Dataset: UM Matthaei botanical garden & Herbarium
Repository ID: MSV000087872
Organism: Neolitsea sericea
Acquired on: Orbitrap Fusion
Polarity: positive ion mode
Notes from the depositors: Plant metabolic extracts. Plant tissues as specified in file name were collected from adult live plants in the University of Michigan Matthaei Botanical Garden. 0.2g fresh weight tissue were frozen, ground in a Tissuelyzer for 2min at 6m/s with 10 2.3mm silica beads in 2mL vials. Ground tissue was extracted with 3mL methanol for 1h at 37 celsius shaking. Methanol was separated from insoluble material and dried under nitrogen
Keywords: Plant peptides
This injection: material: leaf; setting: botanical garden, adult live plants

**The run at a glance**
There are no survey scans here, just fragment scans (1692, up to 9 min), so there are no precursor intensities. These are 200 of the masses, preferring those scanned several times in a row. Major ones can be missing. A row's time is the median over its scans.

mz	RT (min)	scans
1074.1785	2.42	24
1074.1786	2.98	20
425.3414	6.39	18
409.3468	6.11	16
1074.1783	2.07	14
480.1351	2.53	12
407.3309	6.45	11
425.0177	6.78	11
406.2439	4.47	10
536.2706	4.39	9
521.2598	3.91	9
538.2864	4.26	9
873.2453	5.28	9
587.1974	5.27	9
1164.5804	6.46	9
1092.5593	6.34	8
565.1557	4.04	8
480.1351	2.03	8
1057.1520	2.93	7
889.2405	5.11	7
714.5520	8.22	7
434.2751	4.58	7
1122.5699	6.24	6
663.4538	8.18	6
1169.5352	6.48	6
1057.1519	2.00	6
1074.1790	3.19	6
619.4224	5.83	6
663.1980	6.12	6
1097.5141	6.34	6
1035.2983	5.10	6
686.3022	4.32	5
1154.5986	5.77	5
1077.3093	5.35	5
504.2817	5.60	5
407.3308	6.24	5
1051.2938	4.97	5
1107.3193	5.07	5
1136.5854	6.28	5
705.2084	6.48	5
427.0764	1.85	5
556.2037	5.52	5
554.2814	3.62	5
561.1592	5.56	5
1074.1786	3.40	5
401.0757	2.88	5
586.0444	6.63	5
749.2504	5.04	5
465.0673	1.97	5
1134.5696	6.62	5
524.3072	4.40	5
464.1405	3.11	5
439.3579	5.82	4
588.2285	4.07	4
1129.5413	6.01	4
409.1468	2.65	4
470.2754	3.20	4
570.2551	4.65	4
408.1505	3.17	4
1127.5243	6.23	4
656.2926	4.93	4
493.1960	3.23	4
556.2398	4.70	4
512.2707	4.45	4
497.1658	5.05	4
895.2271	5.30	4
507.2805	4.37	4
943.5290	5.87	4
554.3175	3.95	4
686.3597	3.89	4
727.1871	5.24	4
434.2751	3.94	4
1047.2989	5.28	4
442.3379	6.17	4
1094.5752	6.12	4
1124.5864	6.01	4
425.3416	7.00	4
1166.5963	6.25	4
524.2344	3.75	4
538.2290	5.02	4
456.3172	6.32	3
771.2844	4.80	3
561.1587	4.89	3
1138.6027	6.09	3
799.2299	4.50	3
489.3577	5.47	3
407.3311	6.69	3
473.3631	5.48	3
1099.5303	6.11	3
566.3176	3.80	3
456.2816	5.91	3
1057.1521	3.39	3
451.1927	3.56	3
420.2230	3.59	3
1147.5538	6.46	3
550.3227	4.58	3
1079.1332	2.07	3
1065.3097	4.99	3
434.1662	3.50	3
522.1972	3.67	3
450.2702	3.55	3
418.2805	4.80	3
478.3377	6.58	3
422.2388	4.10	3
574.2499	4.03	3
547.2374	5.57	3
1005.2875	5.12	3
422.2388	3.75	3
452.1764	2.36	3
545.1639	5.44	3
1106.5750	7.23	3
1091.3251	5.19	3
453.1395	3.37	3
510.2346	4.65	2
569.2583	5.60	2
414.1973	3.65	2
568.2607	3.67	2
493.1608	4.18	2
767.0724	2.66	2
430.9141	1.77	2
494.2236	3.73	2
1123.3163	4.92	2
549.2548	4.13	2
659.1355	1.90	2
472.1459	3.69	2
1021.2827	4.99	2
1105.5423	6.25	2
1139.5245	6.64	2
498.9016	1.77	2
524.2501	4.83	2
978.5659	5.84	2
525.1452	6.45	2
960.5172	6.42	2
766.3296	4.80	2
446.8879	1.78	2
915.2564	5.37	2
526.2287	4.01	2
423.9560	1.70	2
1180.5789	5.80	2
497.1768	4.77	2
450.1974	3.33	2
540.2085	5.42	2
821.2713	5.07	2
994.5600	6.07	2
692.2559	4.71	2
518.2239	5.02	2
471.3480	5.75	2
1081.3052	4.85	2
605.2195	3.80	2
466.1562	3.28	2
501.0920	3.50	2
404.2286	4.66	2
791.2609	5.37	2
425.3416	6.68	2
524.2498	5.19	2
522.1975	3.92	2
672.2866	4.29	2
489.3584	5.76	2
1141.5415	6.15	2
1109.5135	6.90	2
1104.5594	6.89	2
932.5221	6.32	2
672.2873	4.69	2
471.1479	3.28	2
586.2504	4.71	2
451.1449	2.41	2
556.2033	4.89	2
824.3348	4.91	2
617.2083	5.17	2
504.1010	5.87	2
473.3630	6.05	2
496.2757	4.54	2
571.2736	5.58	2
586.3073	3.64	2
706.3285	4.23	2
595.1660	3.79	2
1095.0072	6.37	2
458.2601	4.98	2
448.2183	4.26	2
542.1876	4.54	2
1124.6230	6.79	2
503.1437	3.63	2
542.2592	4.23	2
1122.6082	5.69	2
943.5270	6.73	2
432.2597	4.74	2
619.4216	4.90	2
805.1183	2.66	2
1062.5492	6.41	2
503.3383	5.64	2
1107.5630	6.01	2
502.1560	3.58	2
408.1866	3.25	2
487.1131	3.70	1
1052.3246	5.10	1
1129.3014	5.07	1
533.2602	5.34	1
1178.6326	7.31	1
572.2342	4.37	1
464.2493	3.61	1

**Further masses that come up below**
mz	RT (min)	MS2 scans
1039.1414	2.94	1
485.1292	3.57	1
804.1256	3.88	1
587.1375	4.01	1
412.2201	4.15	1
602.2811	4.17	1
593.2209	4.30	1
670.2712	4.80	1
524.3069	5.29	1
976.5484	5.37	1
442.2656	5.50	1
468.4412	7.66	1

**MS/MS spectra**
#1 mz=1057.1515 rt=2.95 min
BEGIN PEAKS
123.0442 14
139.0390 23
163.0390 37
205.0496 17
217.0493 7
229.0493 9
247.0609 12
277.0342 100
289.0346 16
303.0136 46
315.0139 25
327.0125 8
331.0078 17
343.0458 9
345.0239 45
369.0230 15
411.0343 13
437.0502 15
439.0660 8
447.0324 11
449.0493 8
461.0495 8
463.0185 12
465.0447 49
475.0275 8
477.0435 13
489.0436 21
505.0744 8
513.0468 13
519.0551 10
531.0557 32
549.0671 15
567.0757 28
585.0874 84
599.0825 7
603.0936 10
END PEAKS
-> Tentatively O=C1OCC(O)C(C2OC(=O)c3cc(O)c(O)c(O)c3-c3c(O)c(O)c(O)c4c3C(=O)OC2C4c2c(O)cc(O)c3c2OC(c2ccc(O)c(O)c2)C(O)C3)OC(=O)c2cc(O)c(O)c(O)c2-c2c1cc(O)c(O)c2O or a related isomer (C49H36O27, [M+H]+). Class: Tannins.
Chance of each structure for C49H36O27 [M+H]+: O=C1OCC(O)C(C2OC(=O)c3cc(O)c(O)c(O)c3-c3c(O)c(O)c(O)c4c3C(=O)OC2C4c2c(O)cc(O)c3c2OC(c2ccc(O)c(O)c2)C(O)C3)OC(=O)c2cc(O)c(O)c(O)c2-c2c1cc(O)c(O)c2O (15%); O=C1OCC(O)C(C2OC(=O)c3cc(O)c(O)c(O)c3-c3c(O)c(O)c(O)c4c3C(=O)OC2C4c2c(O)cc3c(c2O)CC(O)C(c2ccc(O)c(O)c2)O3)OC(=O)c2cc(O)c(O)c(O)c2-c2c1cc(O)c(O)c2O (6%); other (79%)
Annotated peaks: 123.0442 C7H7O2+; 139.0390 C7H7O3+; 163.0390 C9H7O3+; 205.0496 C11H9O4+; 217.0493 C12H9O4+; 229.0493 C13H9O4+; 247.0609 C13H11O5+; 277.0342 C13H9O7+; 289.0346 C14H9O7+; 343.0458 C17H11O8+; 345.0239 C16H9O9+; 411.0343 C20H11O10+; 437.0502 C22H13O10+; 439.0660 C22H15O10+; 449.0493 C23H13O10+; 461.0495 C24H13O10+; 465.0447 C23H13O11+; 519.0551 C26H15O12+; 585.0874 C27H21O15+; 599.0825 C31H19O13+; 603.0936 C34H19O11+

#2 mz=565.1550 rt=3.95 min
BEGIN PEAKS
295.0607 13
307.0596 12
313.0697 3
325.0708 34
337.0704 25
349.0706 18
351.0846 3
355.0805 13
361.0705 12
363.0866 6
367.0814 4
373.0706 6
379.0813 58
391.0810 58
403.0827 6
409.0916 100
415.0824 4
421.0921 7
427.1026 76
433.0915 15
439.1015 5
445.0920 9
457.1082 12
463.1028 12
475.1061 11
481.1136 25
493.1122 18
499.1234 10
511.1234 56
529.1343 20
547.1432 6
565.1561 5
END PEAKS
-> Neutral formula C26H28O14 ([M+H]+); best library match Isoschaftoside, SMILES c1cc(-c2cc(=O)c3c(O)c(C4OCC(O)C(O)C4O)c(O)c(C4OC(CO)C(O)C(O)C4O)c3o2)ccc1O. Could also be Schaftoside (O=c1cc(-c2ccc(O)cc2)oc2c(C3OCC(O)C(O)C3O)c(O)c(C3OC(CO)C(O)C(O)C3O)c(O)c12). Compound class: Flavonoids.
Annotated peaks: 295.0607 C17H11O5+; 307.0596 C18H11O5+; 325.0708 C18H13O6+; 337.0704 C19H13O6+; 355.0805 C19H15O7+; 367.0814 C20H15O7+; 403.0827 C23H15O7+; 415.0824 C24H15O7+; 421.0921 C23H17O8+; 427.1026 C22H19O9+; 433.0915 C24H17O8+; 439.1015 C23H19O9+; 445.0920 C25H17O8+; 463.1028 C25H19O9+; 481.1136 C25H21O10+; 493.1122 C26H21O10+; 499.1234 C25H23O11+; 511.1234 C26H23O11+; 529.1343 C26H25O12+; 565.1561 precursor

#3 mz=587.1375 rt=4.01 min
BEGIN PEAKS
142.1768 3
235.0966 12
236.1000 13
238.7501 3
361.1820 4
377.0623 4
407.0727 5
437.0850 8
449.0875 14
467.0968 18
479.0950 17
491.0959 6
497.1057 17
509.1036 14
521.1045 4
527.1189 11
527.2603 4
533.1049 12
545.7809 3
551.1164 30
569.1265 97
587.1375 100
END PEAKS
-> Appears at about the same time as scan 2, and the two masses fit one molecule, C26H28O14, as [M+H]+ there and [M+Na]+ here. Going by this scan only: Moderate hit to Schaftoside, O=c1cc(-c2ccc(O)cc2)oc2c(C3OCC(O)C(O)C3O)c(O)c(C3OC(CO)C(O)C(O)C3O)c(O)c12; C26H28O14 as [M+Na]+. The formula is firmer than the structure. The spectrum does not separate it from Isoschaftoside (O=c1cc(-c2ccc(O)cc2)oc2c(C3OC(CO)C(O)C(O)C3O)c(O)c(C3OCC(O)C(O)C3O)c(O)c12). Compound class: Flavonoids.
Annotated peaks: 377.0623 C19H14NaO7+; 437.0850 C21H18NaO9+; 449.0875 C24H17O9+; 467.0968 C24H19O10+; 479.0950 C23H20NaO10+; 497.1057 C23H22NaO11+; 527.1189 C26H23O12+; 569.1265 C26H26NaO13+; 587.1375 precursor

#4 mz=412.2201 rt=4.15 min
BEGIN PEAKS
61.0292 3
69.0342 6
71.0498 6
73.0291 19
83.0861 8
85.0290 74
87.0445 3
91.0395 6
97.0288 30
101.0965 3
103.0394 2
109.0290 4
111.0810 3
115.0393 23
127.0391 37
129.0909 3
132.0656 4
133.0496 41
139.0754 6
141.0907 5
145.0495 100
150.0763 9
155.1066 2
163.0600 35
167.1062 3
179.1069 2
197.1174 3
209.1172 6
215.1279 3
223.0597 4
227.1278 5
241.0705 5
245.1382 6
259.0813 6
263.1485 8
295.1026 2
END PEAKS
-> [M+NH4]+ of C17H30O10; probably 3-Hexenylvicianoside, CCC=CCCOC1OC(COC2OCC(O)C(O)C2O)C(O)C(O)C1O or a near isomer. Class: Fatty Acyls.
Chance of each structure for C17H30O10 [M+NH4]+: 3-Hexenylvicianoside, CCC=CCCOC1OC(COC2OCC(O)C(O)C2O)C(O)C(O)C1O (39%); CCC=CCCOC1OC(COC2OC(CO)C(O)C2O)C(O)C(O)C1O (9%); CCC=CCCOC1OC(COC2OCC(O)(CO)C2O)C(O)C(O)C1O (4%); other (48%)
Annotated peaks: 69.0342 C4H5O+; 71.0498 C4H7O+; 73.0291 C3H5O2+; 83.0861 C6H11+; 85.0290 C4H5O2+; 91.0395 C3H7O3+; 97.0288 C5H5O2+; 115.0393 C5H7O3+; 127.0391 C6H7O3+; 133.0496 C5H9O4+; 139.0754 C8H11O2+; 141.0907 C8H13O2+; 145.0495 C6H9O4+; 150.0763 C5H12NO4+; 163.0600 C6H11O5+; 209.1172 C12H17O3+; 245.1382 C12H21O5+; 263.1485 C12H23O6+

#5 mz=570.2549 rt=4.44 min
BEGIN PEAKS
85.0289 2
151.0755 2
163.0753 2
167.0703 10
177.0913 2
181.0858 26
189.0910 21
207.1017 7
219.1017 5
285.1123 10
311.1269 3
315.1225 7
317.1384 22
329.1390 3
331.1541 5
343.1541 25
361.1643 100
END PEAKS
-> Tentatively COc1cc(C2Oc3c(OC)cc(CCCO)cc3C2COC2OC(CO)C(O)C(O)C2O)cc(OC)c1O or a related isomer (C27H36O12, [M+NH4]+).
Annotated peaks: 167.0703 C9H11O3+; 181.0858 C10H13O3+; 189.0910 C12H13O2+; 207.1017 C12H15O3+; 219.1017 C13H15O3+; 285.1123 C17H17O4+; 315.1225 C18H19O5+; 317.1384 C18H21O5+; 331.1541 C19H23O5+; 343.1541 C20H23O5+; 361.1643 C20H25O6+

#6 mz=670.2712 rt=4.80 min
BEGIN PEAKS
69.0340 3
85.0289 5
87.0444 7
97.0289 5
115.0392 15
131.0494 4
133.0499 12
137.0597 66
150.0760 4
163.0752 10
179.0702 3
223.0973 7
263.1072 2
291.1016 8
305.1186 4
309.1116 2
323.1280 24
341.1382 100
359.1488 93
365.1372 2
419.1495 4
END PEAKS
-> Tentatively Matairesinol 4'-[apiosyl-(1->2)-glucoside], COc1cc(CC2C(=O)OCC2Cc2ccc(OC3OC(CO)C(O)C(O)C3OC3OCC(O)(CO)C3O)c(OC)c2)ccc1O or a related isomer (C31H40O15, [M+NH4]+). Class: Lignan glycosides.
Annotated peaks: 85.0289 C4H5O2+; 87.0444 C4H7O2+; 97.0289 C5H5O2+; 115.0392 C5H7O3+; 133.0499 C5H9O4+; 137.0597 C8H9O2+; 150.0760 C5H12NO4+; 163.0752 C10H11O2+; 223.0973 C12H15O4+; 291.1016 C19H15O3+; 323.1280 C20H19O4+; 341.1382 C20H21O5+; 359.1488 C20H23O6+

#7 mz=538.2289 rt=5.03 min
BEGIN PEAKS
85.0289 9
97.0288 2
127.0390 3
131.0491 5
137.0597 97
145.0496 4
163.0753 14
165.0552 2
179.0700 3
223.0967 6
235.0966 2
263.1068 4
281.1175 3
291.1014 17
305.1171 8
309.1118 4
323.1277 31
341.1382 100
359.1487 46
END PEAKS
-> Tentatively Matairesinoside, COc1cc(CC2COC(=O)C2Cc2ccc(OC3OC(CO)C(O)C(O)C3O)c(OC)c2)ccc1O or a related isomer (C26H32O11, [M+NH4]+). Class: Lignan glycosides.
Annotated peaks: 85.0289 C4H5O2+; 131.0491 C9H7O+; 137.0597 C8H9O2+; 145.0496 C6H9O4+; 163.0753 C10H11O2+; 223.0967 C12H15O4+; 263.1068 C18H15O2+; 291.1014 C19H15O3+; 341.1382 C20H21O5+; 359.1487 C20H23O6+

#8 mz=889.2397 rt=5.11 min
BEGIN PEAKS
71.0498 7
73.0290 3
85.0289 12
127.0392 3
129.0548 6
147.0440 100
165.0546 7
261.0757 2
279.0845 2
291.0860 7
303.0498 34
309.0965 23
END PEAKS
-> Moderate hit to camelliquercetiside C, CC1OC(OCC2OC(Oc3c(-c4ccc(O)c(O)c4)oc4cc(O)cc(O)c4c3=O)C(OC(=O)C=Cc3ccc(O)cc3)C(OC3OCC(O)C(O)C3O)C2O)C(O)C(O)C1O; C41H44O22 as [M+H]+. The formula is firmer than the structure. (Phenylpropanoids and polyketides > Flavonoids).
Annotated peaks: 127.0392 C6H7O3+; 129.0548 C6H9O3+; 147.0440 C9H7O2+; 165.0546 C9H9O3+; 291.0860 C15H15O6+; 303.0498 C15H11O7+; 309.0965 C15H17O7+

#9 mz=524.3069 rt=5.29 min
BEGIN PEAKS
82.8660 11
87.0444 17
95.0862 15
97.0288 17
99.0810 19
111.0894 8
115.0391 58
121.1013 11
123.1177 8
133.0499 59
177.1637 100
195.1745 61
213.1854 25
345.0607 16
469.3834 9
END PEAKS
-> Tentatively CC(O)C=CC1C(C)CC(OC2OC(COC3OCC(O)(CO)C3O)C(O)C(O)C2O)CC1(C)C or a related isomer (C24H42O11, [M+NH4]+). Class: Prenol lipids.
Annotated peaks: 87.0444 C4H7O2+; 95.0862 C7H11+; 97.0288 C5H5O2+; 99.0810 C6H11O+; 115.0391 C5H7O3+; 121.1013 C9H13+; 123.1177 C9H15+; 133.0499 C5H9O4+; 177.1637 C13H21+; 195.1745 C13H23O+; 213.1854 C13H25O2+

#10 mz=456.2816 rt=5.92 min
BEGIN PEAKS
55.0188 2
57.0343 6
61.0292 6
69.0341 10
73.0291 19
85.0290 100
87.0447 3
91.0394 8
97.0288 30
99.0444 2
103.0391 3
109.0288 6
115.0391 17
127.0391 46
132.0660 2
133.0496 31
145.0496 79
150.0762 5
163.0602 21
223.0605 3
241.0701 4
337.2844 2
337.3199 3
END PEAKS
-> Tentatively CCCCCCCCOC1OC(COC2OC(C)C(O)C(O)C2O)C(O)C(O)C1O or a related isomer (C20H38O10, [M+NH4]+). Class: Fatty Acyls.
Annotated peaks: 57.0343 C3H5O+; 61.0292 C2H5O2+; 69.0341 C4H5O+; 73.0291 C3H5O2+; 85.0290 C4H5O2+; 91.0394 C3H7O3+; 97.0288 C5H5O2+; 109.0288 C6H5O2+; 115.0391 C5H7O3+; 127.0391 C6H7O3+; 133.0496 C5H9O4+; 145.0496 C6H9O4+; 150.0762 C5H12NO4+; 163.0602 C6H11O5+

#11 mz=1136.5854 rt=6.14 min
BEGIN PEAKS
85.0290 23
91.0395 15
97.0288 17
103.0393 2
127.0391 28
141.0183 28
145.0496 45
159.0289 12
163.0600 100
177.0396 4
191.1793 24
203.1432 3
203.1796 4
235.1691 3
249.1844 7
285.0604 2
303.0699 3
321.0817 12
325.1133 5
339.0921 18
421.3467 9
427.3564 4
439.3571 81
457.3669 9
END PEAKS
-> Level 2: C54H86O24 | [M+NH4]+ | CC1(C)CCC2(C(=O)OC3OC(CO)C(O)C(O)C3O)CCC3(C)C(=CCC4C5(C)CCC(OC6OC(C(=O)O)C(OC7OC(CO)C(O)C(O)C7O)C(OC7OC(CO)C(O)C(O)C7O)C6O)C(C)(C)C5CCC43C)C2C1 Regioisomers cannot be ruled out by MS2. Compound class: Prenol lipids.
Annotated peaks: 85.0290 C4H5O2+; 97.0288 C5H5O2+; 127.0391 C6H7O3+; 141.0183 C6H5O4+; 145.0496 C6H9O4+; 159.0289 C6H7O5+; 163.0600 C6H11O5+; 191.1793 C14H23+; 285.0604 C12H13O8+; 321.0817 C12H17O10+; 325.1133 C12H21O10+; 339.0921 C12H19O11+; 439.3571 C30H47O2+

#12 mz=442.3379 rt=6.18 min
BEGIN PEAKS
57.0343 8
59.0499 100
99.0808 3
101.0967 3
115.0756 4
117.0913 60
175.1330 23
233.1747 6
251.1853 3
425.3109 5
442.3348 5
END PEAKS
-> Likely PPG (7), CC(O)COC(C)COC(C)COC(C)COC(C)COC(C)COC(C)CO (C21H44O8, [M+NH4]+). Class: Organooxygen compounds.
Chance of each structure for C21H44O8 [M+NH4]+: PPG (7), CC(O)COC(C)COC(C)COC(C)COC(C)COC(C)COC(C)CO (86%); CC(O)COCC(C)OCC(C)OCC(C)OCC(C)OCC(C)OCC(C)O (3%); other (11%)
Annotated peaks: 57.0343 C3H5O+; 59.0499 C3H7O+; 115.0756 C6H11O2+; 117.0913 C6H13O2+; 175.1330 C9H19O3+; 233.1747 C12H25O4+; 425.3109 C21H45O8+; 442.3348 precursor

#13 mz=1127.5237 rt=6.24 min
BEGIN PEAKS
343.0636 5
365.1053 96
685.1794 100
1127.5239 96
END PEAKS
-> Tentatively Camellidin II, CC1(C)CCC2C(=O)CC3(C)C(=CCC4C5(C)CCC(OC6OC(C(=O)O)C(O)C(OC7OC(CO)C(O)C(O)C7OC7OC(CO)C(O)C(O)C7O)C6OC6OC(CO)C(O)C(O)C6O)C(C)(C)C5CCC43C)C2(O)C1 or a related isomer (C53H84O24, [M+Na]+). Class: Organooxygen compounds.
Chance of each structure for C53H84O24 [M+Na]+: Camellidin II, CC1(C)CCC2C(=O)CC3(C)C(=CCC4C5(C)CCC(OC6OC(C(=O)O)C(O)C(OC7OC(CO)C(O)C(O)C7OC7OC(CO)C(O)C(O)C7O)C6OC6OC(CO)C(O)C(O)C6O)C(C)(C)C5CCC43C)C2(O)C1 (39%); Camellioside a, CC1(C)CCC2(O)C(=O)CC3(C)C(=CCC4C5(C)CCC(OC6OC(C(=O)O)C(O)C(OC7OC(CO)C(O)C(O)C7OC7OC(CO)C(O)C(O)C7O)C6OC6OC(CO)C(O)C(O)C6O)C(C)(C)C5CCC43C)C2C1 (16%); CC1(C)CCC2C(=O)CC3(C)C(=CCC4C5(C)CCC(OC6OC(C(=O)O)C(OC7OC(CO)C(O)C(O)C7OC7OC(CO)C(O)C(O)C7O)C(O)C6OC6OC(CO)C(O)C(O)C6O)C(C)(C)C5CCC43C)C2(O)C1 (7%); CC1(C)CCC2C(=O)CC3(C)C(=CCC4C5(C)CCC(OC6OC(C(=O)O)C(O)C(O)C6OC6OC(CO)C(OC7OC(CO)C(O)C(O)C7OC7OC(CO)C(O)C(O)C7O)C(O)C6O)C(C)(C)C5CCC43C)C2(O)C1 (6%); other (32%)
Annotated peaks: 343.0636 C12H16NaO10+; 365.1053 C12H22NaO11+; 685.1794 C24H38NaO21+; 1127.5239 precursor

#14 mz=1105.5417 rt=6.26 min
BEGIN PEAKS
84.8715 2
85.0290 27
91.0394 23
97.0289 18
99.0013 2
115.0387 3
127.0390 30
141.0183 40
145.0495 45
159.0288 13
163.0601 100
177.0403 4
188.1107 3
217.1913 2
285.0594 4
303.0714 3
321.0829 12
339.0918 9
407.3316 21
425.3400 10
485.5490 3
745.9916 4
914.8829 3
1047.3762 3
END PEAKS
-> Appears at about the same time as scan 13, and the two masses fit one molecule, C53H84O24, as [M+Na]+ there and [M+H]+ here. Going by this scan only: Tentatively Camellioside a, CC1(C)CCC2(O)C(=O)CC3(C)C(=CCC4C5(C)CCC(OC6OC(C(=O)O)C(O)C(OC7OC(CO)C(O)C(O)C7OC7OC(CO)C(O)C(O)C7O)C6OC6OC(CO)C(O)C(O)C6O)C(C)(C)C5CCC43C)C2C1 or a related isomer (C53H84O24, [M+H]+).
Chance of each structure for C53H84O24 [M+H]+: Camellioside a, CC1(C)CCC2(O)C(=O)CC3(C)C(=CCC4C5(C)CCC(OC6OC(C(=O)O)C(O)C(OC7OC(CO)C(O)C(O)C7OC7OC(CO)C(O)C(O)C7O)C6OC6OC(CO)C(O)C(O)C6O)C(C)(C)C5CCC43C)C2C1 (13%); Camellidin II, CC1(C)CCC2C(=O)CC3(C)C(=CCC4C5(C)CCC(OC6OC(C(=O)O)C(O)C(OC7OC(CO)C(O)C(O)C7OC7OC(CO)C(O)C(O)C7O)C6OC6OC(CO)C(O)C(O)C6O)C(C)(C)C5CCC43C)C2(O)C1 (13%); other (74%)
Annotated peaks: 85.0290 C4H5O2+; 91.0394 C3H7O3+; 97.0289 C5H5O2+; 127.0390 C6H7O3+; 141.0183 C6H5O4+; 145.0495 C6H9O4+; 159.0288 C6H7O5+; 163.0601 C6H11O5+; 177.0403 C6H9O6+; 339.0918 C12H19O11+; 407.3316 C29H43O+

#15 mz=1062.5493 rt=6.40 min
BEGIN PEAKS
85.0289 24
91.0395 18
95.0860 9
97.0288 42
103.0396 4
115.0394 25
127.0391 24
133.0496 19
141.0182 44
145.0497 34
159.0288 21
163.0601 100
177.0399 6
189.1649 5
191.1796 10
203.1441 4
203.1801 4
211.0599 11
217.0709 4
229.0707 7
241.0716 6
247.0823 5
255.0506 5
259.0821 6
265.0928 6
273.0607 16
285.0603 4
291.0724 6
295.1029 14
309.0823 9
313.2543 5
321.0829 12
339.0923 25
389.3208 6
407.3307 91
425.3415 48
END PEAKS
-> Tentatively CC1(C)CCC2(O)C(=O)CC3(C)C(=CCC4C5(C)CCC(OC6OC(C(=O)O)C(OC7OC(CO)C(O)C7O)C(OC7OCC(O)C(O)C7O)C6OC6OC(CO)C(O)C(O)C6O)C(C)(C)C5CCC43C)C2C1 or a related isomer (C51H80O22, [M+NH4]+).
Annotated peaks: 85.0289 C4H5O2+; 91.0395 C3H7O3+; 95.0860 C7H11+; 97.0288 C5H5O2+; 115.0394 C5H7O3+; 127.0391 C6H7O3+; 133.0496 C5H9O4+; 141.0182 C6H5O4+; 145.0497 C6H9O4+; 159.0288 C6H7O5+; 163.0601 C6H11O5+; 177.0399 C6H9O6+; 189.1649 C14H21+; 191.1796 C14H23+; 203.1441 C14H19O+; 203.1801 C15H23+; 211.0599 C10H11O5+; 229.0707 C10H13O6+; 241.0716 C11H13O6+; 247.0823 C10H15O7+; 255.0506 C11H11O7+; 259.0821 C11H15O7+; 265.0928 C10H17O8+; 273.0607 C11H13O8+; 295.1029 C11H19O9+; 309.0823 C11H17O10+; 321.0829 C12H17O10+; 339.0923 C12H19O11+; 389.3208 C29H41+; 407.3307 C29H43O+; 425.3415 C29H45O2+

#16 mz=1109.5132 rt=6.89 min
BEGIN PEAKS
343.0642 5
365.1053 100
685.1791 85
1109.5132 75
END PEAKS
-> Tentatively CC1(C)CCC2=C(C1)C1=CCC3C4(C)CCC(OC5OC(C(=O)O)C(O)C(OC6OC(CO)C(O)C(O)C6OC6OC(CO)C(O)C(O)C6O)C5OC5OC(CO)C(O)C(O)C5O)C(C)(C)C4CCC3(C)C1(C)CC2=O or a related isomer (C53H82O23, [M+Na]+). Another ion of the same compound would help confirm this.
Annotated peaks: 343.0642 C12H16NaO10+; 365.1053 C12H22NaO11+; 685.1791 C24H38NaO21+; 1109.5132 precursor

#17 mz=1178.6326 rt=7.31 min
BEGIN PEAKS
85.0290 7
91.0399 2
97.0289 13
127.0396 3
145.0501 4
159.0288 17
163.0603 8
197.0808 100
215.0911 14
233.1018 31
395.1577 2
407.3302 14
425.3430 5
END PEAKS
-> Tentatively CC1OC(OC2C(OC(=O)C34CCC(C)(C)CC3C3=CCC5C6(C)CCC(OC7OC(CO)C(O)C(O)C7O)C(C)(C)C6CCC5(C)C3(C)CC4)OCC(O)C2O)C(O)C(O)C1OC1OCC(O)C(OC2OCC(O)C(O)C2O)C1O or a related isomer (C57H92O24, [M+NH4]+). Class: Prenol lipids.
Annotated peaks: 85.0290 C4H5O2+; 97.0289 C5H5O2+; 159.0288 C6H7O5+; 163.0603 C6H11O5+; 197.0808 C10H13O4+; 215.0911 C10H15O5+; 233.1018 C10H17O6+; 407.3302 C29H43O+; 425.3430 C29H45O2+

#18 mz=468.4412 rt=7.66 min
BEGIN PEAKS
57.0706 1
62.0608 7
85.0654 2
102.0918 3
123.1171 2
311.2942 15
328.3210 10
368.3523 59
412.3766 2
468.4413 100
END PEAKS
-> [M+H]+ of C29H57NO3; probably CCCCCCCCCCCCCCCCCC(=O)OCCN1C(C)(C)CC(O)CC1(C)C or a near isomer. Class: Fatty Acyls.
Annotated peaks: 62.0608 C2H8NO+; 85.0654 C5H9O+; 102.0918 C5H12NO+; 123.1171 C9H15+; 311.2942 C20H39O2+; 328.3210 C20H42NO2+; 368.3523 C23H46NO2+; 468.4413 precursor

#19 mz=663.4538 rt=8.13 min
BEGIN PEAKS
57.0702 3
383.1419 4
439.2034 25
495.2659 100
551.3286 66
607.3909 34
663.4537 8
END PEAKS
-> [M+H]+ of Tris(2,4-di-tert-butylphenyl)phosphate (C42H63O4P); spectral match. CC(C)(C)c1ccc(OP(=O)(Oc2ccc(C(C)(C)C)cc2C(C)(C)C)Oc2ccc(C(C)(C)C)cc2C(C)(C)C)c(C(C)(C)C)c1. (Organic acids and derivatives / Organic phosphoric acids and derivatives).
Annotated peaks: 383.1419 C22H24O4P+; 439.2034 C26H32O4P+; 495.2659 C30H40O4P+; 551.3286 C34H48O4P+; 607.3909 C38H56O4P+; 663.4537 precursor

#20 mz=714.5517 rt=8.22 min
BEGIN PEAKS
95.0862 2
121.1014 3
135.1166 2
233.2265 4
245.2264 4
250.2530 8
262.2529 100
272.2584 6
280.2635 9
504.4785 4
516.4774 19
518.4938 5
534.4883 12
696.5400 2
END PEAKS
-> Tentatively the lipid HexCer 34:2;O3 (C40H75NO9, [M+H]+).
Annotated peaks: 245.2264 C18H29+; 250.2530 C17H32N+; 262.2529 C18H32N+; 272.2584 C16H34NO2+; 280.2635 C18H34NO+; 516.4774 C34H62NO2+; 518.4938 C34H64NO2+; 534.4883 C34H64NO3+

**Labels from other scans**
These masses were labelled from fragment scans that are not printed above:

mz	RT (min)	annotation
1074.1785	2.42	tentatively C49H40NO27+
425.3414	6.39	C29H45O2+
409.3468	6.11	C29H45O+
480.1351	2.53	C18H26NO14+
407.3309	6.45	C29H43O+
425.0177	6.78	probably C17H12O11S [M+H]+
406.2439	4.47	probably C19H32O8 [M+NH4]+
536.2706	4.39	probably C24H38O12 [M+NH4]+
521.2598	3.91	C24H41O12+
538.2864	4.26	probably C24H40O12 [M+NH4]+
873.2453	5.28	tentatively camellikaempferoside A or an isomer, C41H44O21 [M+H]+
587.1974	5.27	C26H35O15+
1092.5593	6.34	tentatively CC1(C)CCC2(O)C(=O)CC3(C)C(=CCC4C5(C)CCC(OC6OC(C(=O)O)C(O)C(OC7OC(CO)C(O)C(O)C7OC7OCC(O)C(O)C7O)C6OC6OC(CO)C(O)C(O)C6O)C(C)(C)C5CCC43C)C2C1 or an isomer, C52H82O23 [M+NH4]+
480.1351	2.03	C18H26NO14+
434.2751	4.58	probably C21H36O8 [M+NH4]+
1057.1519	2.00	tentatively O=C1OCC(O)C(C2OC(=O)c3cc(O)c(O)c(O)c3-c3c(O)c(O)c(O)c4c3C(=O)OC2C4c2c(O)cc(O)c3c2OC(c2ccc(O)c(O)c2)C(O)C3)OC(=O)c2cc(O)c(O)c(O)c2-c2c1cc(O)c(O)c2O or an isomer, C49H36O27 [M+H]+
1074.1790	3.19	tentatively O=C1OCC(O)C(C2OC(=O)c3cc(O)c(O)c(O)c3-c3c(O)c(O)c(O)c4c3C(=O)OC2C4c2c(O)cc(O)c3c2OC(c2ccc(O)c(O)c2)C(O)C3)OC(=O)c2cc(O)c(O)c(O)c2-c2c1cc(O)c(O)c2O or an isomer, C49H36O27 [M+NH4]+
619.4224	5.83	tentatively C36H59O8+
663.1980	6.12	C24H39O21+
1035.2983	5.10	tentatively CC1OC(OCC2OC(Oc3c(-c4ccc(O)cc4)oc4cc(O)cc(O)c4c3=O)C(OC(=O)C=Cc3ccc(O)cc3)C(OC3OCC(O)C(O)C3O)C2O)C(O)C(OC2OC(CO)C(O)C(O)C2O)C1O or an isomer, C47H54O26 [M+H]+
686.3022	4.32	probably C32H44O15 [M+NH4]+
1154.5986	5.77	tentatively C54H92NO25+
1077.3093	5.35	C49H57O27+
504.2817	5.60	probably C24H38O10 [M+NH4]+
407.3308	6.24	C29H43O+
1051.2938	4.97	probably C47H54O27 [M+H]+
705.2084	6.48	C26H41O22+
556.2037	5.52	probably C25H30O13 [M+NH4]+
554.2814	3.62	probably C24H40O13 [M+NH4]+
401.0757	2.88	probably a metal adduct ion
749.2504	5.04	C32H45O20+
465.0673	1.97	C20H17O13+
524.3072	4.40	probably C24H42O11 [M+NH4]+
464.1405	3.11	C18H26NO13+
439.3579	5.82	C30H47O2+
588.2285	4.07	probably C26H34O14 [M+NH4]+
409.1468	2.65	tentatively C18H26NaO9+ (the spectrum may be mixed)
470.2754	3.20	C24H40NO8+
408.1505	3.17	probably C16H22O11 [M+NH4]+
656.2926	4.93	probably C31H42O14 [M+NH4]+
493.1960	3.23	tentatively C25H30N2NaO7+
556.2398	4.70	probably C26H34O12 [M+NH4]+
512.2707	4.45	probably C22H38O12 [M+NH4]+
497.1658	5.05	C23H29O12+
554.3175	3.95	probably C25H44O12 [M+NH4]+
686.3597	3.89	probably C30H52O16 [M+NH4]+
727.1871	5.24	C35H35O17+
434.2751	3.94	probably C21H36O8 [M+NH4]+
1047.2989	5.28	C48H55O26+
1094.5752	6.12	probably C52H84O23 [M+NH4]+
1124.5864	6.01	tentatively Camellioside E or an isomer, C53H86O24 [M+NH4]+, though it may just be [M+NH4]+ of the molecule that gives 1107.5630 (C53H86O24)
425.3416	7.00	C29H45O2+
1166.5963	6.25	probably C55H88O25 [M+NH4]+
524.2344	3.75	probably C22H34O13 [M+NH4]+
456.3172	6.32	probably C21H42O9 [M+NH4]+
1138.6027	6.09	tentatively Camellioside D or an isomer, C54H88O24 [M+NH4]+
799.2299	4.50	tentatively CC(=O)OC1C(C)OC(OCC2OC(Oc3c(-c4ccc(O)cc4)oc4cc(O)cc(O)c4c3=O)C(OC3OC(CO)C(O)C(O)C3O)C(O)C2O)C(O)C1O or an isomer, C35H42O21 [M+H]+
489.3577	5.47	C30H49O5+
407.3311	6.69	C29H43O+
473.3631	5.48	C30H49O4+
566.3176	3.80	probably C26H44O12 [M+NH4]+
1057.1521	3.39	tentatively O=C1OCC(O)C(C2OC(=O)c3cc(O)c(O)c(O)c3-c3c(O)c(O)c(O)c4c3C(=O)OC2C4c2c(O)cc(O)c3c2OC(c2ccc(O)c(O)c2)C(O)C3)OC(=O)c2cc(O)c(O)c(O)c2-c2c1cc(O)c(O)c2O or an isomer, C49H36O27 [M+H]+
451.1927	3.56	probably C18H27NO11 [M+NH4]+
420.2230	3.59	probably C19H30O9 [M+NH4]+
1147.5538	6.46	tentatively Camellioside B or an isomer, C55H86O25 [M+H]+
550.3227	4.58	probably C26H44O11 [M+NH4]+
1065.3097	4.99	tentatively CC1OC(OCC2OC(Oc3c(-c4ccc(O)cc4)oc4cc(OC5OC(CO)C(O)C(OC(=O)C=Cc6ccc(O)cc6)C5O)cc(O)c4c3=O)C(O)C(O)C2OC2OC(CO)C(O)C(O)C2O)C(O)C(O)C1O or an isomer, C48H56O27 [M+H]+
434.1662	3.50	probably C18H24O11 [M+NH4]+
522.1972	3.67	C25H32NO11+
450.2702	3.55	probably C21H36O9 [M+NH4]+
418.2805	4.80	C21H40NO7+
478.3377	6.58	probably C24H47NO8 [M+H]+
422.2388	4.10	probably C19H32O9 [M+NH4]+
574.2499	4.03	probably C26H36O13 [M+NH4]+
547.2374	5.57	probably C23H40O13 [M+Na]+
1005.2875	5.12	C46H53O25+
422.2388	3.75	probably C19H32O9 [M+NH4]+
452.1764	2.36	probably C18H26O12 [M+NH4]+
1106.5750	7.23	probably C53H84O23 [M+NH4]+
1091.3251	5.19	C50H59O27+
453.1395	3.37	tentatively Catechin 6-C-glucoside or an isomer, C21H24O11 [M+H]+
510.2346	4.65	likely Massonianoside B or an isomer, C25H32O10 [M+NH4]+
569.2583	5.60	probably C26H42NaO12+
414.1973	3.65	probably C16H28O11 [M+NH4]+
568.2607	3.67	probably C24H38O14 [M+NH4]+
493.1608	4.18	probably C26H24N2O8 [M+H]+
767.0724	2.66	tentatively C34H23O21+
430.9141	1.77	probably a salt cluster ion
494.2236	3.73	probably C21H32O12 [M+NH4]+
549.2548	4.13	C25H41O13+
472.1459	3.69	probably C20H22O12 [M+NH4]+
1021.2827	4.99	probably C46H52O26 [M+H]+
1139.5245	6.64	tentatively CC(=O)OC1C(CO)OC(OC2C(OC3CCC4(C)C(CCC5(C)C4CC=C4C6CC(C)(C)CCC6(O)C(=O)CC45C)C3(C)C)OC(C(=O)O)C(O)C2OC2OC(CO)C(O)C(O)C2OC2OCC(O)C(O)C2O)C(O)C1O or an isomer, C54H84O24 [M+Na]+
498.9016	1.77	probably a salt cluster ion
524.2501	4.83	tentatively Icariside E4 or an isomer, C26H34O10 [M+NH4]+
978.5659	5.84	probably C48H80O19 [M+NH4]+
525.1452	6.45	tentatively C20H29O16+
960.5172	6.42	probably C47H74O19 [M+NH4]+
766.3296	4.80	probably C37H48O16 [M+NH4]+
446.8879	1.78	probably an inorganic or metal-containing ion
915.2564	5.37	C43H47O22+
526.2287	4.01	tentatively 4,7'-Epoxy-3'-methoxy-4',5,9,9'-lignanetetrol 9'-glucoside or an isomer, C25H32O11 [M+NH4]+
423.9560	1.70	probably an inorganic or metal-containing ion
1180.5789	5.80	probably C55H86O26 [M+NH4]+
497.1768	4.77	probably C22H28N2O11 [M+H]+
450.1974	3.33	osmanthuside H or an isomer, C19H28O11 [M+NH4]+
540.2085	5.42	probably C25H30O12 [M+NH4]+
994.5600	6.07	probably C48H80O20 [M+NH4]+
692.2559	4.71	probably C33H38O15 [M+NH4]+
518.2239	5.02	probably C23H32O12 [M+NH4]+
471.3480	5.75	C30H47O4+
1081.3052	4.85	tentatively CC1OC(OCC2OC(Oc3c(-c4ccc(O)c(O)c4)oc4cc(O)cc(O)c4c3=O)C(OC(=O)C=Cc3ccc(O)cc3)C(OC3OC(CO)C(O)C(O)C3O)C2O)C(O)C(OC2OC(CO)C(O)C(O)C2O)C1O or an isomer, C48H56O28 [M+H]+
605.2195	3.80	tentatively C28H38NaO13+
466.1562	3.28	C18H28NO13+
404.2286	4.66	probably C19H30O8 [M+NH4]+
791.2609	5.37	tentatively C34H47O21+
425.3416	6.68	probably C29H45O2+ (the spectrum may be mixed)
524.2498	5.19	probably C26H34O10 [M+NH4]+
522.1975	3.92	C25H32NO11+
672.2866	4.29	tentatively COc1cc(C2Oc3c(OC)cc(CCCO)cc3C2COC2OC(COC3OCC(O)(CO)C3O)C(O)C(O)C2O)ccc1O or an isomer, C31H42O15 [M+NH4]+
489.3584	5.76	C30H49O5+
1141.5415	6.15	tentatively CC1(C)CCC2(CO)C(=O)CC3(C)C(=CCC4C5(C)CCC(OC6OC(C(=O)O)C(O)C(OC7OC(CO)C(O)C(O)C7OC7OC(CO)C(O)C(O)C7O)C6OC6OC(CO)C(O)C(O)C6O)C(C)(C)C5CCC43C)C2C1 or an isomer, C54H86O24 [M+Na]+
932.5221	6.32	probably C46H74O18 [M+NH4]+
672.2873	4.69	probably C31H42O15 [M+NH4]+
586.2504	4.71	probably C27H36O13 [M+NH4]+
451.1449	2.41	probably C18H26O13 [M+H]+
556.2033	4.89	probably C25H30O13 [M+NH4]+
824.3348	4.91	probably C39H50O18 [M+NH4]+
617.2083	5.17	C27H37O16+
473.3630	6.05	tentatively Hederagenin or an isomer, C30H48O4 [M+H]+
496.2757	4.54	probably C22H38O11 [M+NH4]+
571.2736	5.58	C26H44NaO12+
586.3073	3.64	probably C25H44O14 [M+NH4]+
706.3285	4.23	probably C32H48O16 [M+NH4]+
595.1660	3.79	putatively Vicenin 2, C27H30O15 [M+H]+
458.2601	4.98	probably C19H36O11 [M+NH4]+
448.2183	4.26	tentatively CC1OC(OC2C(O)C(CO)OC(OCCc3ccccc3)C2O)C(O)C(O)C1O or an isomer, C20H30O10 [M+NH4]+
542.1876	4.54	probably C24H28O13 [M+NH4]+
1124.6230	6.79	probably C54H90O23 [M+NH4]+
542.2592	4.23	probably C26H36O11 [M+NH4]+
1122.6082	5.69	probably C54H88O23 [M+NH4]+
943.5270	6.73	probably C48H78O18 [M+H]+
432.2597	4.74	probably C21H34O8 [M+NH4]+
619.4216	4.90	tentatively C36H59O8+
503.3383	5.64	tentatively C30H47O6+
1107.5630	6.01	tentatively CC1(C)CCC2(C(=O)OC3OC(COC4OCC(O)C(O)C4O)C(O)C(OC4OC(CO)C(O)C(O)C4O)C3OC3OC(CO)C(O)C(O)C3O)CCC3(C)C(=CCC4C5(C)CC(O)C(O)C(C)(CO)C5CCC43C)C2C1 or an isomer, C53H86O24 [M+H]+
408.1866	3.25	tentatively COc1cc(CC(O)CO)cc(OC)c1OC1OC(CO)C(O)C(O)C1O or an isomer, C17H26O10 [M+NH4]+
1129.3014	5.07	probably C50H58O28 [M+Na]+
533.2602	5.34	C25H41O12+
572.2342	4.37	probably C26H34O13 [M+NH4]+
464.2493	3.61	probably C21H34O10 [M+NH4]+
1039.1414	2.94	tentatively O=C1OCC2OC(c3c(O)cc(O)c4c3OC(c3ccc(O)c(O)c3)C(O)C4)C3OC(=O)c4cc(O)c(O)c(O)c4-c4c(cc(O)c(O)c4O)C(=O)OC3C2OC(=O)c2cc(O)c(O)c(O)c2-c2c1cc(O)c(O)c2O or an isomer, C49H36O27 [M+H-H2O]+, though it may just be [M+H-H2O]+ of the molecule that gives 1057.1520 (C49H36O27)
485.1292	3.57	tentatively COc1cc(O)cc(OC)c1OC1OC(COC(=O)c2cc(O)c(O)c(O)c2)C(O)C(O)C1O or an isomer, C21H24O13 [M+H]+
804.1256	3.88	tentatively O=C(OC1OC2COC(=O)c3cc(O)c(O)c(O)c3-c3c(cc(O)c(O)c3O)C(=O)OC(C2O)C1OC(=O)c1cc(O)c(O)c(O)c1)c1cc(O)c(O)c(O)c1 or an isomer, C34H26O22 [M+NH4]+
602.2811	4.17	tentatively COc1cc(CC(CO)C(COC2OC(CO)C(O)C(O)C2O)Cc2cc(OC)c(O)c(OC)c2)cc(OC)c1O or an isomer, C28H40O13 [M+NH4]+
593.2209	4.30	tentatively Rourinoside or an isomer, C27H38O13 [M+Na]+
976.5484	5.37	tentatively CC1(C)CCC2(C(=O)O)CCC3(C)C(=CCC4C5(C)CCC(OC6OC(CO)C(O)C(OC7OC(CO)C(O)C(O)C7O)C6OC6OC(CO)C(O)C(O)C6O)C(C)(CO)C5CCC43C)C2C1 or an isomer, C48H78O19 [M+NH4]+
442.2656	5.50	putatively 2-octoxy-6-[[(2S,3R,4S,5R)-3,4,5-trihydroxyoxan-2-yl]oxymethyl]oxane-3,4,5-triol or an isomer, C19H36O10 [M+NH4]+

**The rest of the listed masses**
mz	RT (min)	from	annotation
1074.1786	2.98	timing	probably [M+NH4]+ of the molecule that gives 1057.1520 (C49H36O27)
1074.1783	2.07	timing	probably [M+NH4]+ of the molecule that gives 1057.1519 (C49H36O27)
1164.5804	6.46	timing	probably [M+NH4]+ of the molecule that gives 1147.5538 (tentatively Camellioside B or an isomer)
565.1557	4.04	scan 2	putatively Isoschaftoside or an isomer, C26H28O14 [M+H]+
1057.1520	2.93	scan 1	tentatively O=C1OCC(O)C(C2OC(=O)c3cc(O)c(O)c(O)c3-c3c(O)c(O)c(O)c4c3C(=O)OC2C4c2c(O)cc(O)c3c2OC(c2ccc(O)c(O)c2)C(O)C3)OC(=O)c2cc(O)c(O)c(O)c2-c2c1cc(O)c(O)c2O or an isomer, C49H36O27 [M+H]+
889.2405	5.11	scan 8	tentatively camelliquercetiside C or an isomer, C41H44O22 [M+H]+
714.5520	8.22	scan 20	tentatively HexCer 34:2;O3, C40H75NO9 [M+H]+
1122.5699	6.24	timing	probably [M+NH4]+ of the molecule that gives 1105.5423 (tentatively Camellioside a or an isomer)
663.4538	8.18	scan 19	putatively Tris(2,4-di-tert-butylphenyl)phosphate, C42H63O4P [M+H]+, usually a lab contaminant
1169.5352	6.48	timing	probably [M+Na]+ of the molecule that gives 1147.5538 (tentatively Camellioside B or an isomer)
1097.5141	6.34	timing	probably [M+Na]+ of the molecule that gives 1092.5593 (C52H82O23)
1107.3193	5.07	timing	probably [M+H]+ of the molecule that gives 1129.3014 (C50H58O28)
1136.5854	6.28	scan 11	putatively CC1(C)CCC2(C(=O)OC3OC(CO)C(O)C(O)C3O)CCC3(C)C(=CCC4C5(C)CCC(OC6OC(C(=O)O)C(OC7OC(CO)C(O)C(O)C7O)C(OC7OC(CO)C(O)C(O)C7O)C6O)C(C)(C)C5CCC43C)C2C1 or an isomer, C54H86O24 [M+NH4]+
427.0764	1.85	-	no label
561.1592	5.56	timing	probably [M+Na]+ of the molecule that gives 556.2037 (C25H30O13)
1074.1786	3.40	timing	probably [M+NH4]+ of the molecule that gives 1057.1521 (C49H36O27)
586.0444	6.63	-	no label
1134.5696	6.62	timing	probably [M+NH4]+ of the molecule that gives 1139.5245 (C54H84O24)
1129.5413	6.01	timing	probably [M+Na]+ of the molecule that gives 1107.5630 (C53H86O24)
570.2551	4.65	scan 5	tentatively COc1cc(C2Oc3c(OC)cc(CCCO)cc3C2COC2OC(CO)C(O)C(O)C2O)cc(OC)c1O or an isomer, C27H36O12 [M+NH4]+
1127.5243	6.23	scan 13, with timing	tentatively Camellidin II or an isomer, C53H84O24 [M+Na]+, though it may just be [M+Na]+ of the molecule that gives 1105.5423 (tentatively Camellioside a or an isomer)
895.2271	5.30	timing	probably [M+Na]+ of the molecule that gives 873.2453 (tentatively camellikaempferoside A or an isomer)
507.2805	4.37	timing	probably [M+H]+ of the molecule that gives 524.3072 (C24H42O11)
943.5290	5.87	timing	probably [M+H-H2O]+ of the molecule that gives 978.5659 (C48H80O19)
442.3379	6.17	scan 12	likely PPG (7), C21H44O8 [M+NH4]+, usually a lab contaminant
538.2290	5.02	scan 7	tentatively Matairesinoside or an isomer, C26H32O11 [M+NH4]+
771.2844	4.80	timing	probably [M+Na]+ of the molecule that gives 766.3296 (C37H48O16)
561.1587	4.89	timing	probably [M+Na]+ of the molecule that gives 556.2033 (C25H30O13)
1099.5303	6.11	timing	probably [M+Na]+ of the molecule that gives 1094.5752 (C52H84O23)
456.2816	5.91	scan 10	tentatively CCCCCCCCOC1OC(COC2OC(C)C(O)C(O)C2O)C(O)C(O)C1O or an isomer, C20H38O10 [M+NH4]+
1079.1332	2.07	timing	probably [M+Na]+ of the molecule that gives 1057.1519 (C49H36O27)
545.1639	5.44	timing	probably [M+Na]+ of the molecule that gives 540.2085 (C25H30O12)
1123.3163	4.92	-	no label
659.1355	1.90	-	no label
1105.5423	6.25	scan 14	tentatively Camellioside a or an isomer, C53H84O24 [M+H]+
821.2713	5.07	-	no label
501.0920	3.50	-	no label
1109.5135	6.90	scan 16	tentatively CC1(C)CCC2=C(C1)C1=CCC3C4(C)CCC(OC5OC(C(=O)O)C(O)C(OC6OC(CO)C(O)C(O)C6OC6OC(CO)C(O)C(O)C6O)C5OC5OC(CO)C(O)C(O)C5O)C(C)(C)C4CCC3(C)C1(C)CC2=O or an isomer, C53H82O23 [M+Na]+
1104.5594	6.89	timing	probably [M+NH4]+ of the molecule that gives 1109.5135 (C53H82O23)
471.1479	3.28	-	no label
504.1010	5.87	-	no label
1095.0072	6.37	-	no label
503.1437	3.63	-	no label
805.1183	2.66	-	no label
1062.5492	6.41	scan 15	tentatively CC1(C)CCC2(O)C(=O)CC3(C)C(=CCC4C5(C)CCC(OC6OC(C(=O)O)C(OC7OC(CO)C(O)C7O)C(OC7OCC(O)C(O)C7O)C6OC6OC(CO)C(O)C(O)C6O)C(C)(C)C5CCC43C)C2C1 or an isomer, C51H80O22 [M+NH4]+
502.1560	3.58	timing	probably [M+NH4]+ of the molecule that gives 485.1292 (C21H24O13)
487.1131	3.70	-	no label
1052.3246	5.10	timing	probably [M+NH4]+ of the molecule that gives 1035.2983 (C47H54O26)
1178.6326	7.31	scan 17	tentatively CC1OC(OC2C(OC(=O)C34CCC(C)(C)CC3C3=CCC5C6(C)CCC(OC7OC(CO)C(O)C(O)C7O)C(C)(C)C6CCC5(C)C3(C)CC4)OCC(O)C2O)C(O)C(O)C1OC1OCC(O)C(OC2OCC(O)C(O)C2O)C1O or an isomer, C57H92O24 [M+NH4]+
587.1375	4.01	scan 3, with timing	tentatively Schaftoside or an isomer, C26H28O14 [M+Na]+, though it may just be [M+Na]+ of the molecule that gives 565.1557 (putatively Isoschaftoside or an isomer)
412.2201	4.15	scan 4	likely 3-Hexenylvicianoside or an isomer, C17H30O10 [M+NH4]+
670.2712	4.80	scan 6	tentatively Matairesinol 4'-[apiosyl-(1->2)-glucoside] or an isomer, C31H40O15 [M+NH4]+
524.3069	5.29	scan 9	tentatively CC(O)C=CC1C(C)CC(OC2OC(COC3OCC(O)(CO)C3O)C(O)C(O)C2O)CC1(C)C or an isomer, C24H42O11 [M+NH4]+
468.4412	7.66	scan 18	likely CCCCCCCCCCCCCCCCCC(=O)OCCN1C(C)(C)CC(O)CC1(C)C or an isomer, C29H57NO3 [M+H]+, usually a lab contaminant

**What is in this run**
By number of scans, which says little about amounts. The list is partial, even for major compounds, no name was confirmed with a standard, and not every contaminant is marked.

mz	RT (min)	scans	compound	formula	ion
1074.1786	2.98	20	tentatively O=C1OCC(O)C(C2OC(=O)c3cc(O)c(O)c(O)c3-c3c(O)c(O)c(O)c4c3C(=O)OC2C4c2c(O)cc(O)c3c2OC(c2ccc(O)c(O)c2)C(O)C3)OC(=O)c2cc(O)c(O)c(O)c2-c2c1cc(O)c(O)c2O or an isomer	C49H36O27	probably [M+NH4]+
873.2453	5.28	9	tentatively camellikaempferoside A or an isomer	C41H44O21	[M+H]+
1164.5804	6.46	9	tentatively Camellioside B or an isomer	C55H86O25	probably [M+NH4]+
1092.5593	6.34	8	tentatively CC1(C)CCC2(O)C(=O)CC3(C)C(=CCC4C5(C)CCC(OC6OC(C(=O)O)C(O)C(OC7OC(CO)C(O)C(O)C7OC7OCC(O)C(O)C7O)C6OC6OC(CO)C(O)C(O)C6O)C(C)(C)C5CCC43C)C2C1 or an isomer	C52H82O23	[M+NH4]+
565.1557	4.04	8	putatively Isoschaftoside or an isomer	C26H28O14	[M+H]+
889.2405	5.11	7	tentatively camelliquercetiside C or an isomer	C41H44O22	[M+H]+
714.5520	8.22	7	tentatively HexCer 34:2;O3	C40H75NO9	[M+H]+
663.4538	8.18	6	putatively Tris(2,4-di-tert-butylphenyl)phosphate, usually a lab contaminant	C42H63O4P	[M+H]+
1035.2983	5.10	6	tentatively CC1OC(OCC2OC(Oc3c(-c4ccc(O)cc4)oc4cc(O)cc(O)c4c3=O)C(OC(=O)C=Cc3ccc(O)cc3)C(OC3OCC(O)C(O)C3O)C2O)C(O)C(OC2OC(CO)C(O)C(O)C2O)C1O or an isomer	C47H54O26	[M+H]+
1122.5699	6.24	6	tentatively Camellioside a or an isomer	C53H84O24	probably [M+NH4]+
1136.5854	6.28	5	putatively CC1(C)CCC2(C(=O)OC3OC(CO)C(O)C(O)C3O)CCC3(C)C(=CCC4C5(C)CCC(OC6OC(C(=O)O)C(OC7OC(CO)C(O)C(O)C7O)C(OC7OC(CO)C(O)C(O)C7O)C6O)C(C)(C)C5CCC43C)C2C1 or an isomer	C54H86O24	[M+NH4]+
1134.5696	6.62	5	tentatively CC(=O)OC1C(CO)OC(OC2C(OC3CCC4(C)C(CCC5(C)C4CC=C4C6CC(C)(C)CCC6(O)C(=O)CC45C)C3(C)C)OC(C(=O)O)C(O)C2OC2OC(CO)C(O)C(O)C2OC2OCC(O)C(O)C2O)C(O)C1O or an isomer	C54H84O24	probably [M+NH4]+
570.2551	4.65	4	tentatively COc1cc(C2Oc3c(OC)cc(CCCO)cc3C2COC2OC(CO)C(O)C(O)C2O)cc(OC)c1O or an isomer	C27H36O12	[M+NH4]+
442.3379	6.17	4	likely PPG (7), usually a lab contaminant	C21H44O8	[M+NH4]+
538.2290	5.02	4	tentatively Matairesinoside or an isomer	C26H32O11	[M+NH4]+
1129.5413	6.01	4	tentatively CC1(C)CCC2(C(=O)OC3OC(COC4OCC(O)C(O)C4O)C(O)C(OC4OC(CO)C(O)C(O)C4O)C3OC3OC(CO)C(O)C(O)C3O)CCC3(C)C(=CCC4C5(C)CC(O)C(O)C(C)(CO)C5CCC43C)C2C1 or an isomer	C53H86O24	probably [M+Na]+
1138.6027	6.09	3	tentatively Camellioside D or an isomer	C54H88O24	[M+NH4]+
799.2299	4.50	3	tentatively CC(=O)OC1C(C)OC(OCC2OC(Oc3c(-c4ccc(O)cc4)oc4cc(O)cc(O)c4c3=O)C(OC3OC(CO)C(O)C(O)C3O)C(O)C2O)C(O)C1O or an isomer	C35H42O21	[M+H]+
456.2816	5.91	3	tentatively CCCCCCCCOC1OC(COC2OC(C)C(O)C(O)C2O)C(O)C(O)C1O or an isomer	C20H38O10	[M+NH4]+
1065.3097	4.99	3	tentatively CC1OC(OCC2OC(Oc3c(-c4ccc(O)cc4)oc4cc(OC5OC(CO)C(O)C(OC(=O)C=Cc6ccc(O)cc6)C5O)cc(O)c4c3=O)C(O)C(O)C2OC2OC(CO)C(O)C(O)C2O)C(O)C(O)C1O or an isomer	C48H56O27	[M+H]+
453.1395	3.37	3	tentatively Catechin 6-C-glucoside or an isomer	C21H24O11	[M+H]+
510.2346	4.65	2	likely Massonianoside B or an isomer	C25H32O10	[M+NH4]+
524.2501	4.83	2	tentatively Icariside E4 or an isomer	C26H34O10	[M+NH4]+
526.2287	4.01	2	tentatively 4,7'-Epoxy-3'-methoxy-4',5,9,9'-lignanetetrol 9'-glucoside or an isomer	C25H32O11	[M+NH4]+
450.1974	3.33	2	osmanthuside H or an isomer	C19H28O11	[M+NH4]+
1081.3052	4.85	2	tentatively CC1OC(OCC2OC(Oc3c(-c4ccc(O)c(O)c4)oc4cc(O)cc(O)c4c3=O)C(OC(=O)C=Cc3ccc(O)cc3)C(OC3OC(CO)C(O)C(O)C3O)C2O)C(O)C(OC2OC(CO)C(O)C(O)C2O)C1O or an isomer	C48H56O28	[M+H]+
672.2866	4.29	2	tentatively COc1cc(C2Oc3c(OC)cc(CCCO)cc3C2COC2OC(COC3OCC(O)(CO)C3O)C(O)C(O)C2O)ccc1O or an isomer	C31H42O15	[M+NH4]+
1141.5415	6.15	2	tentatively CC1(C)CCC2(CO)C(=O)CC3(C)C(=CCC4C5(C)CCC(OC6OC(C(=O)O)C(O)C(OC7OC(CO)C(O)C(O)C7OC7OC(CO)C(O)C(O)C7O)C6OC6OC(CO)C(O)C(O)C6O)C(C)(C)C5CCC43C)C2C1 or an isomer	C54H86O24	[M+Na]+
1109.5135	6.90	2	tentatively CC1(C)CCC2=C(C1)C1=CCC3C4(C)CCC(OC5OC(C(=O)O)C(O)C(OC6OC(CO)C(O)C(O)C6OC6OC(CO)C(O)C(O)C6O)C5OC5OC(CO)C(O)C(O)C5O)C(C)(C)C4CCC3(C)C1(C)CC2=O or an isomer	C53H82O23	[M+Na]+
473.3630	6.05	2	tentatively Hederagenin or an isomer	C30H48O4	[M+H]+
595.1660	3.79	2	putatively Vicenin 2	C27H30O15	[M+H]+
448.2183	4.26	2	tentatively CC1OC(OC2C(O)C(CO)OC(OCCc3ccccc3)C2O)C(O)C(O)C1O or an isomer	C20H30O10	[M+NH4]+
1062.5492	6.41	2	tentatively CC1(C)CCC2(O)C(=O)CC3(C)C(=CCC4C5(C)CCC(OC6OC(C(=O)O)C(OC7OC(CO)C(O)C7O)C(OC7OCC(O)C(O)C7O)C6OC6OC(CO)C(O)C(O)C6O)C(C)(C)C5CCC43C)C2C1 or an isomer	C51H80O22	[M+NH4]+
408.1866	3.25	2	tentatively COc1cc(CC(O)CO)cc(OC)c1OC1OC(CO)C(O)C(O)C1O or an isomer	C17H26O10	[M+NH4]+
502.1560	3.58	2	tentatively COc1cc(O)cc(OC)c1OC1OC(COC(=O)c2cc(O)c(O)c(O)c2)C(O)C(O)C1O or an isomer	C21H24O13	probably [M+NH4]+
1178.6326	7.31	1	tentatively CC1OC(OC2C(OC(=O)C34CCC(C)(C)CC3C3=CCC5C6(C)CCC(OC7OC(CO)C(O)C(O)C7O)C(C)(C)C6CCC5(C)C3(C)CC4)OCC(O)C2O)C(O)C(O)C1OC1OCC(O)C(OC2OCC(O)C(O)C2O)C1O or an isomer	C57H92O24	[M+NH4]+
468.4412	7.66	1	likely CCCCCCCCCCCCCCCCCC(=O)OCCN1C(C)(C)CC(O)CC1(C)C or an isomer, usually a lab contaminant	C29H57NO3	[M+H]+
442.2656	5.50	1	putatively 2-octoxy-6-[[(2S,3R,4S,5R)-3,4,5-trihydroxyoxan-2-yl]oxymethyl]oxane-3,4,5-triol or an isomer	C19H36O10	[M+NH4]+
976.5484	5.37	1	tentatively CC1(C)CCC2(C(=O)O)CCC3(C)C(=CCC4C5(C)CCC(OC6OC(CO)C(O)C(OC7OC(CO)C(O)C(O)C7O)C6OC6OC(CO)C(O)C(O)C6O)C(C)(CO)C5CCC43C)C2C1 or an isomer	C48H78O19	[M+NH4]+
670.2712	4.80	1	tentatively Matairesinol 4'-[apiosyl-(1->2)-glucoside] or an isomer	C31H40O15	[M+NH4]+
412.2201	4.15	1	likely 3-Hexenylvicianoside or an isomer	C17H30O10	[M+NH4]+
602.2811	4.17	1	tentatively COc1cc(CC(CO)C(COC2OC(CO)C(O)C(O)C2O)Cc2cc(OC)c(O)c(OC)c2)cc(OC)c1O or an isomer	C28H40O13	[M+NH4]+
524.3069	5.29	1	tentatively CC(O)C=CC1C(C)CC(OC2OC(COC3OCC(O)(CO)C3O)C(O)C(O)C2O)CC1(C)C or an isomer	C24H42O11	[M+NH4]+
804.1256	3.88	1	tentatively O=C(OC1OC2COC(=O)c3cc(O)c(O)c(O)c3-c3c(cc(O)c(O)c3O)C(=O)OC(C2O)C1OC(=O)c1cc(O)c(O)c(O)c1)c1cc(O)c(O)c(O)c1 or an isomer	C34H26O22	[M+NH4]+
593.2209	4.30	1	tentatively Rourinoside or an isomer	C27H38O13	[M+Na]+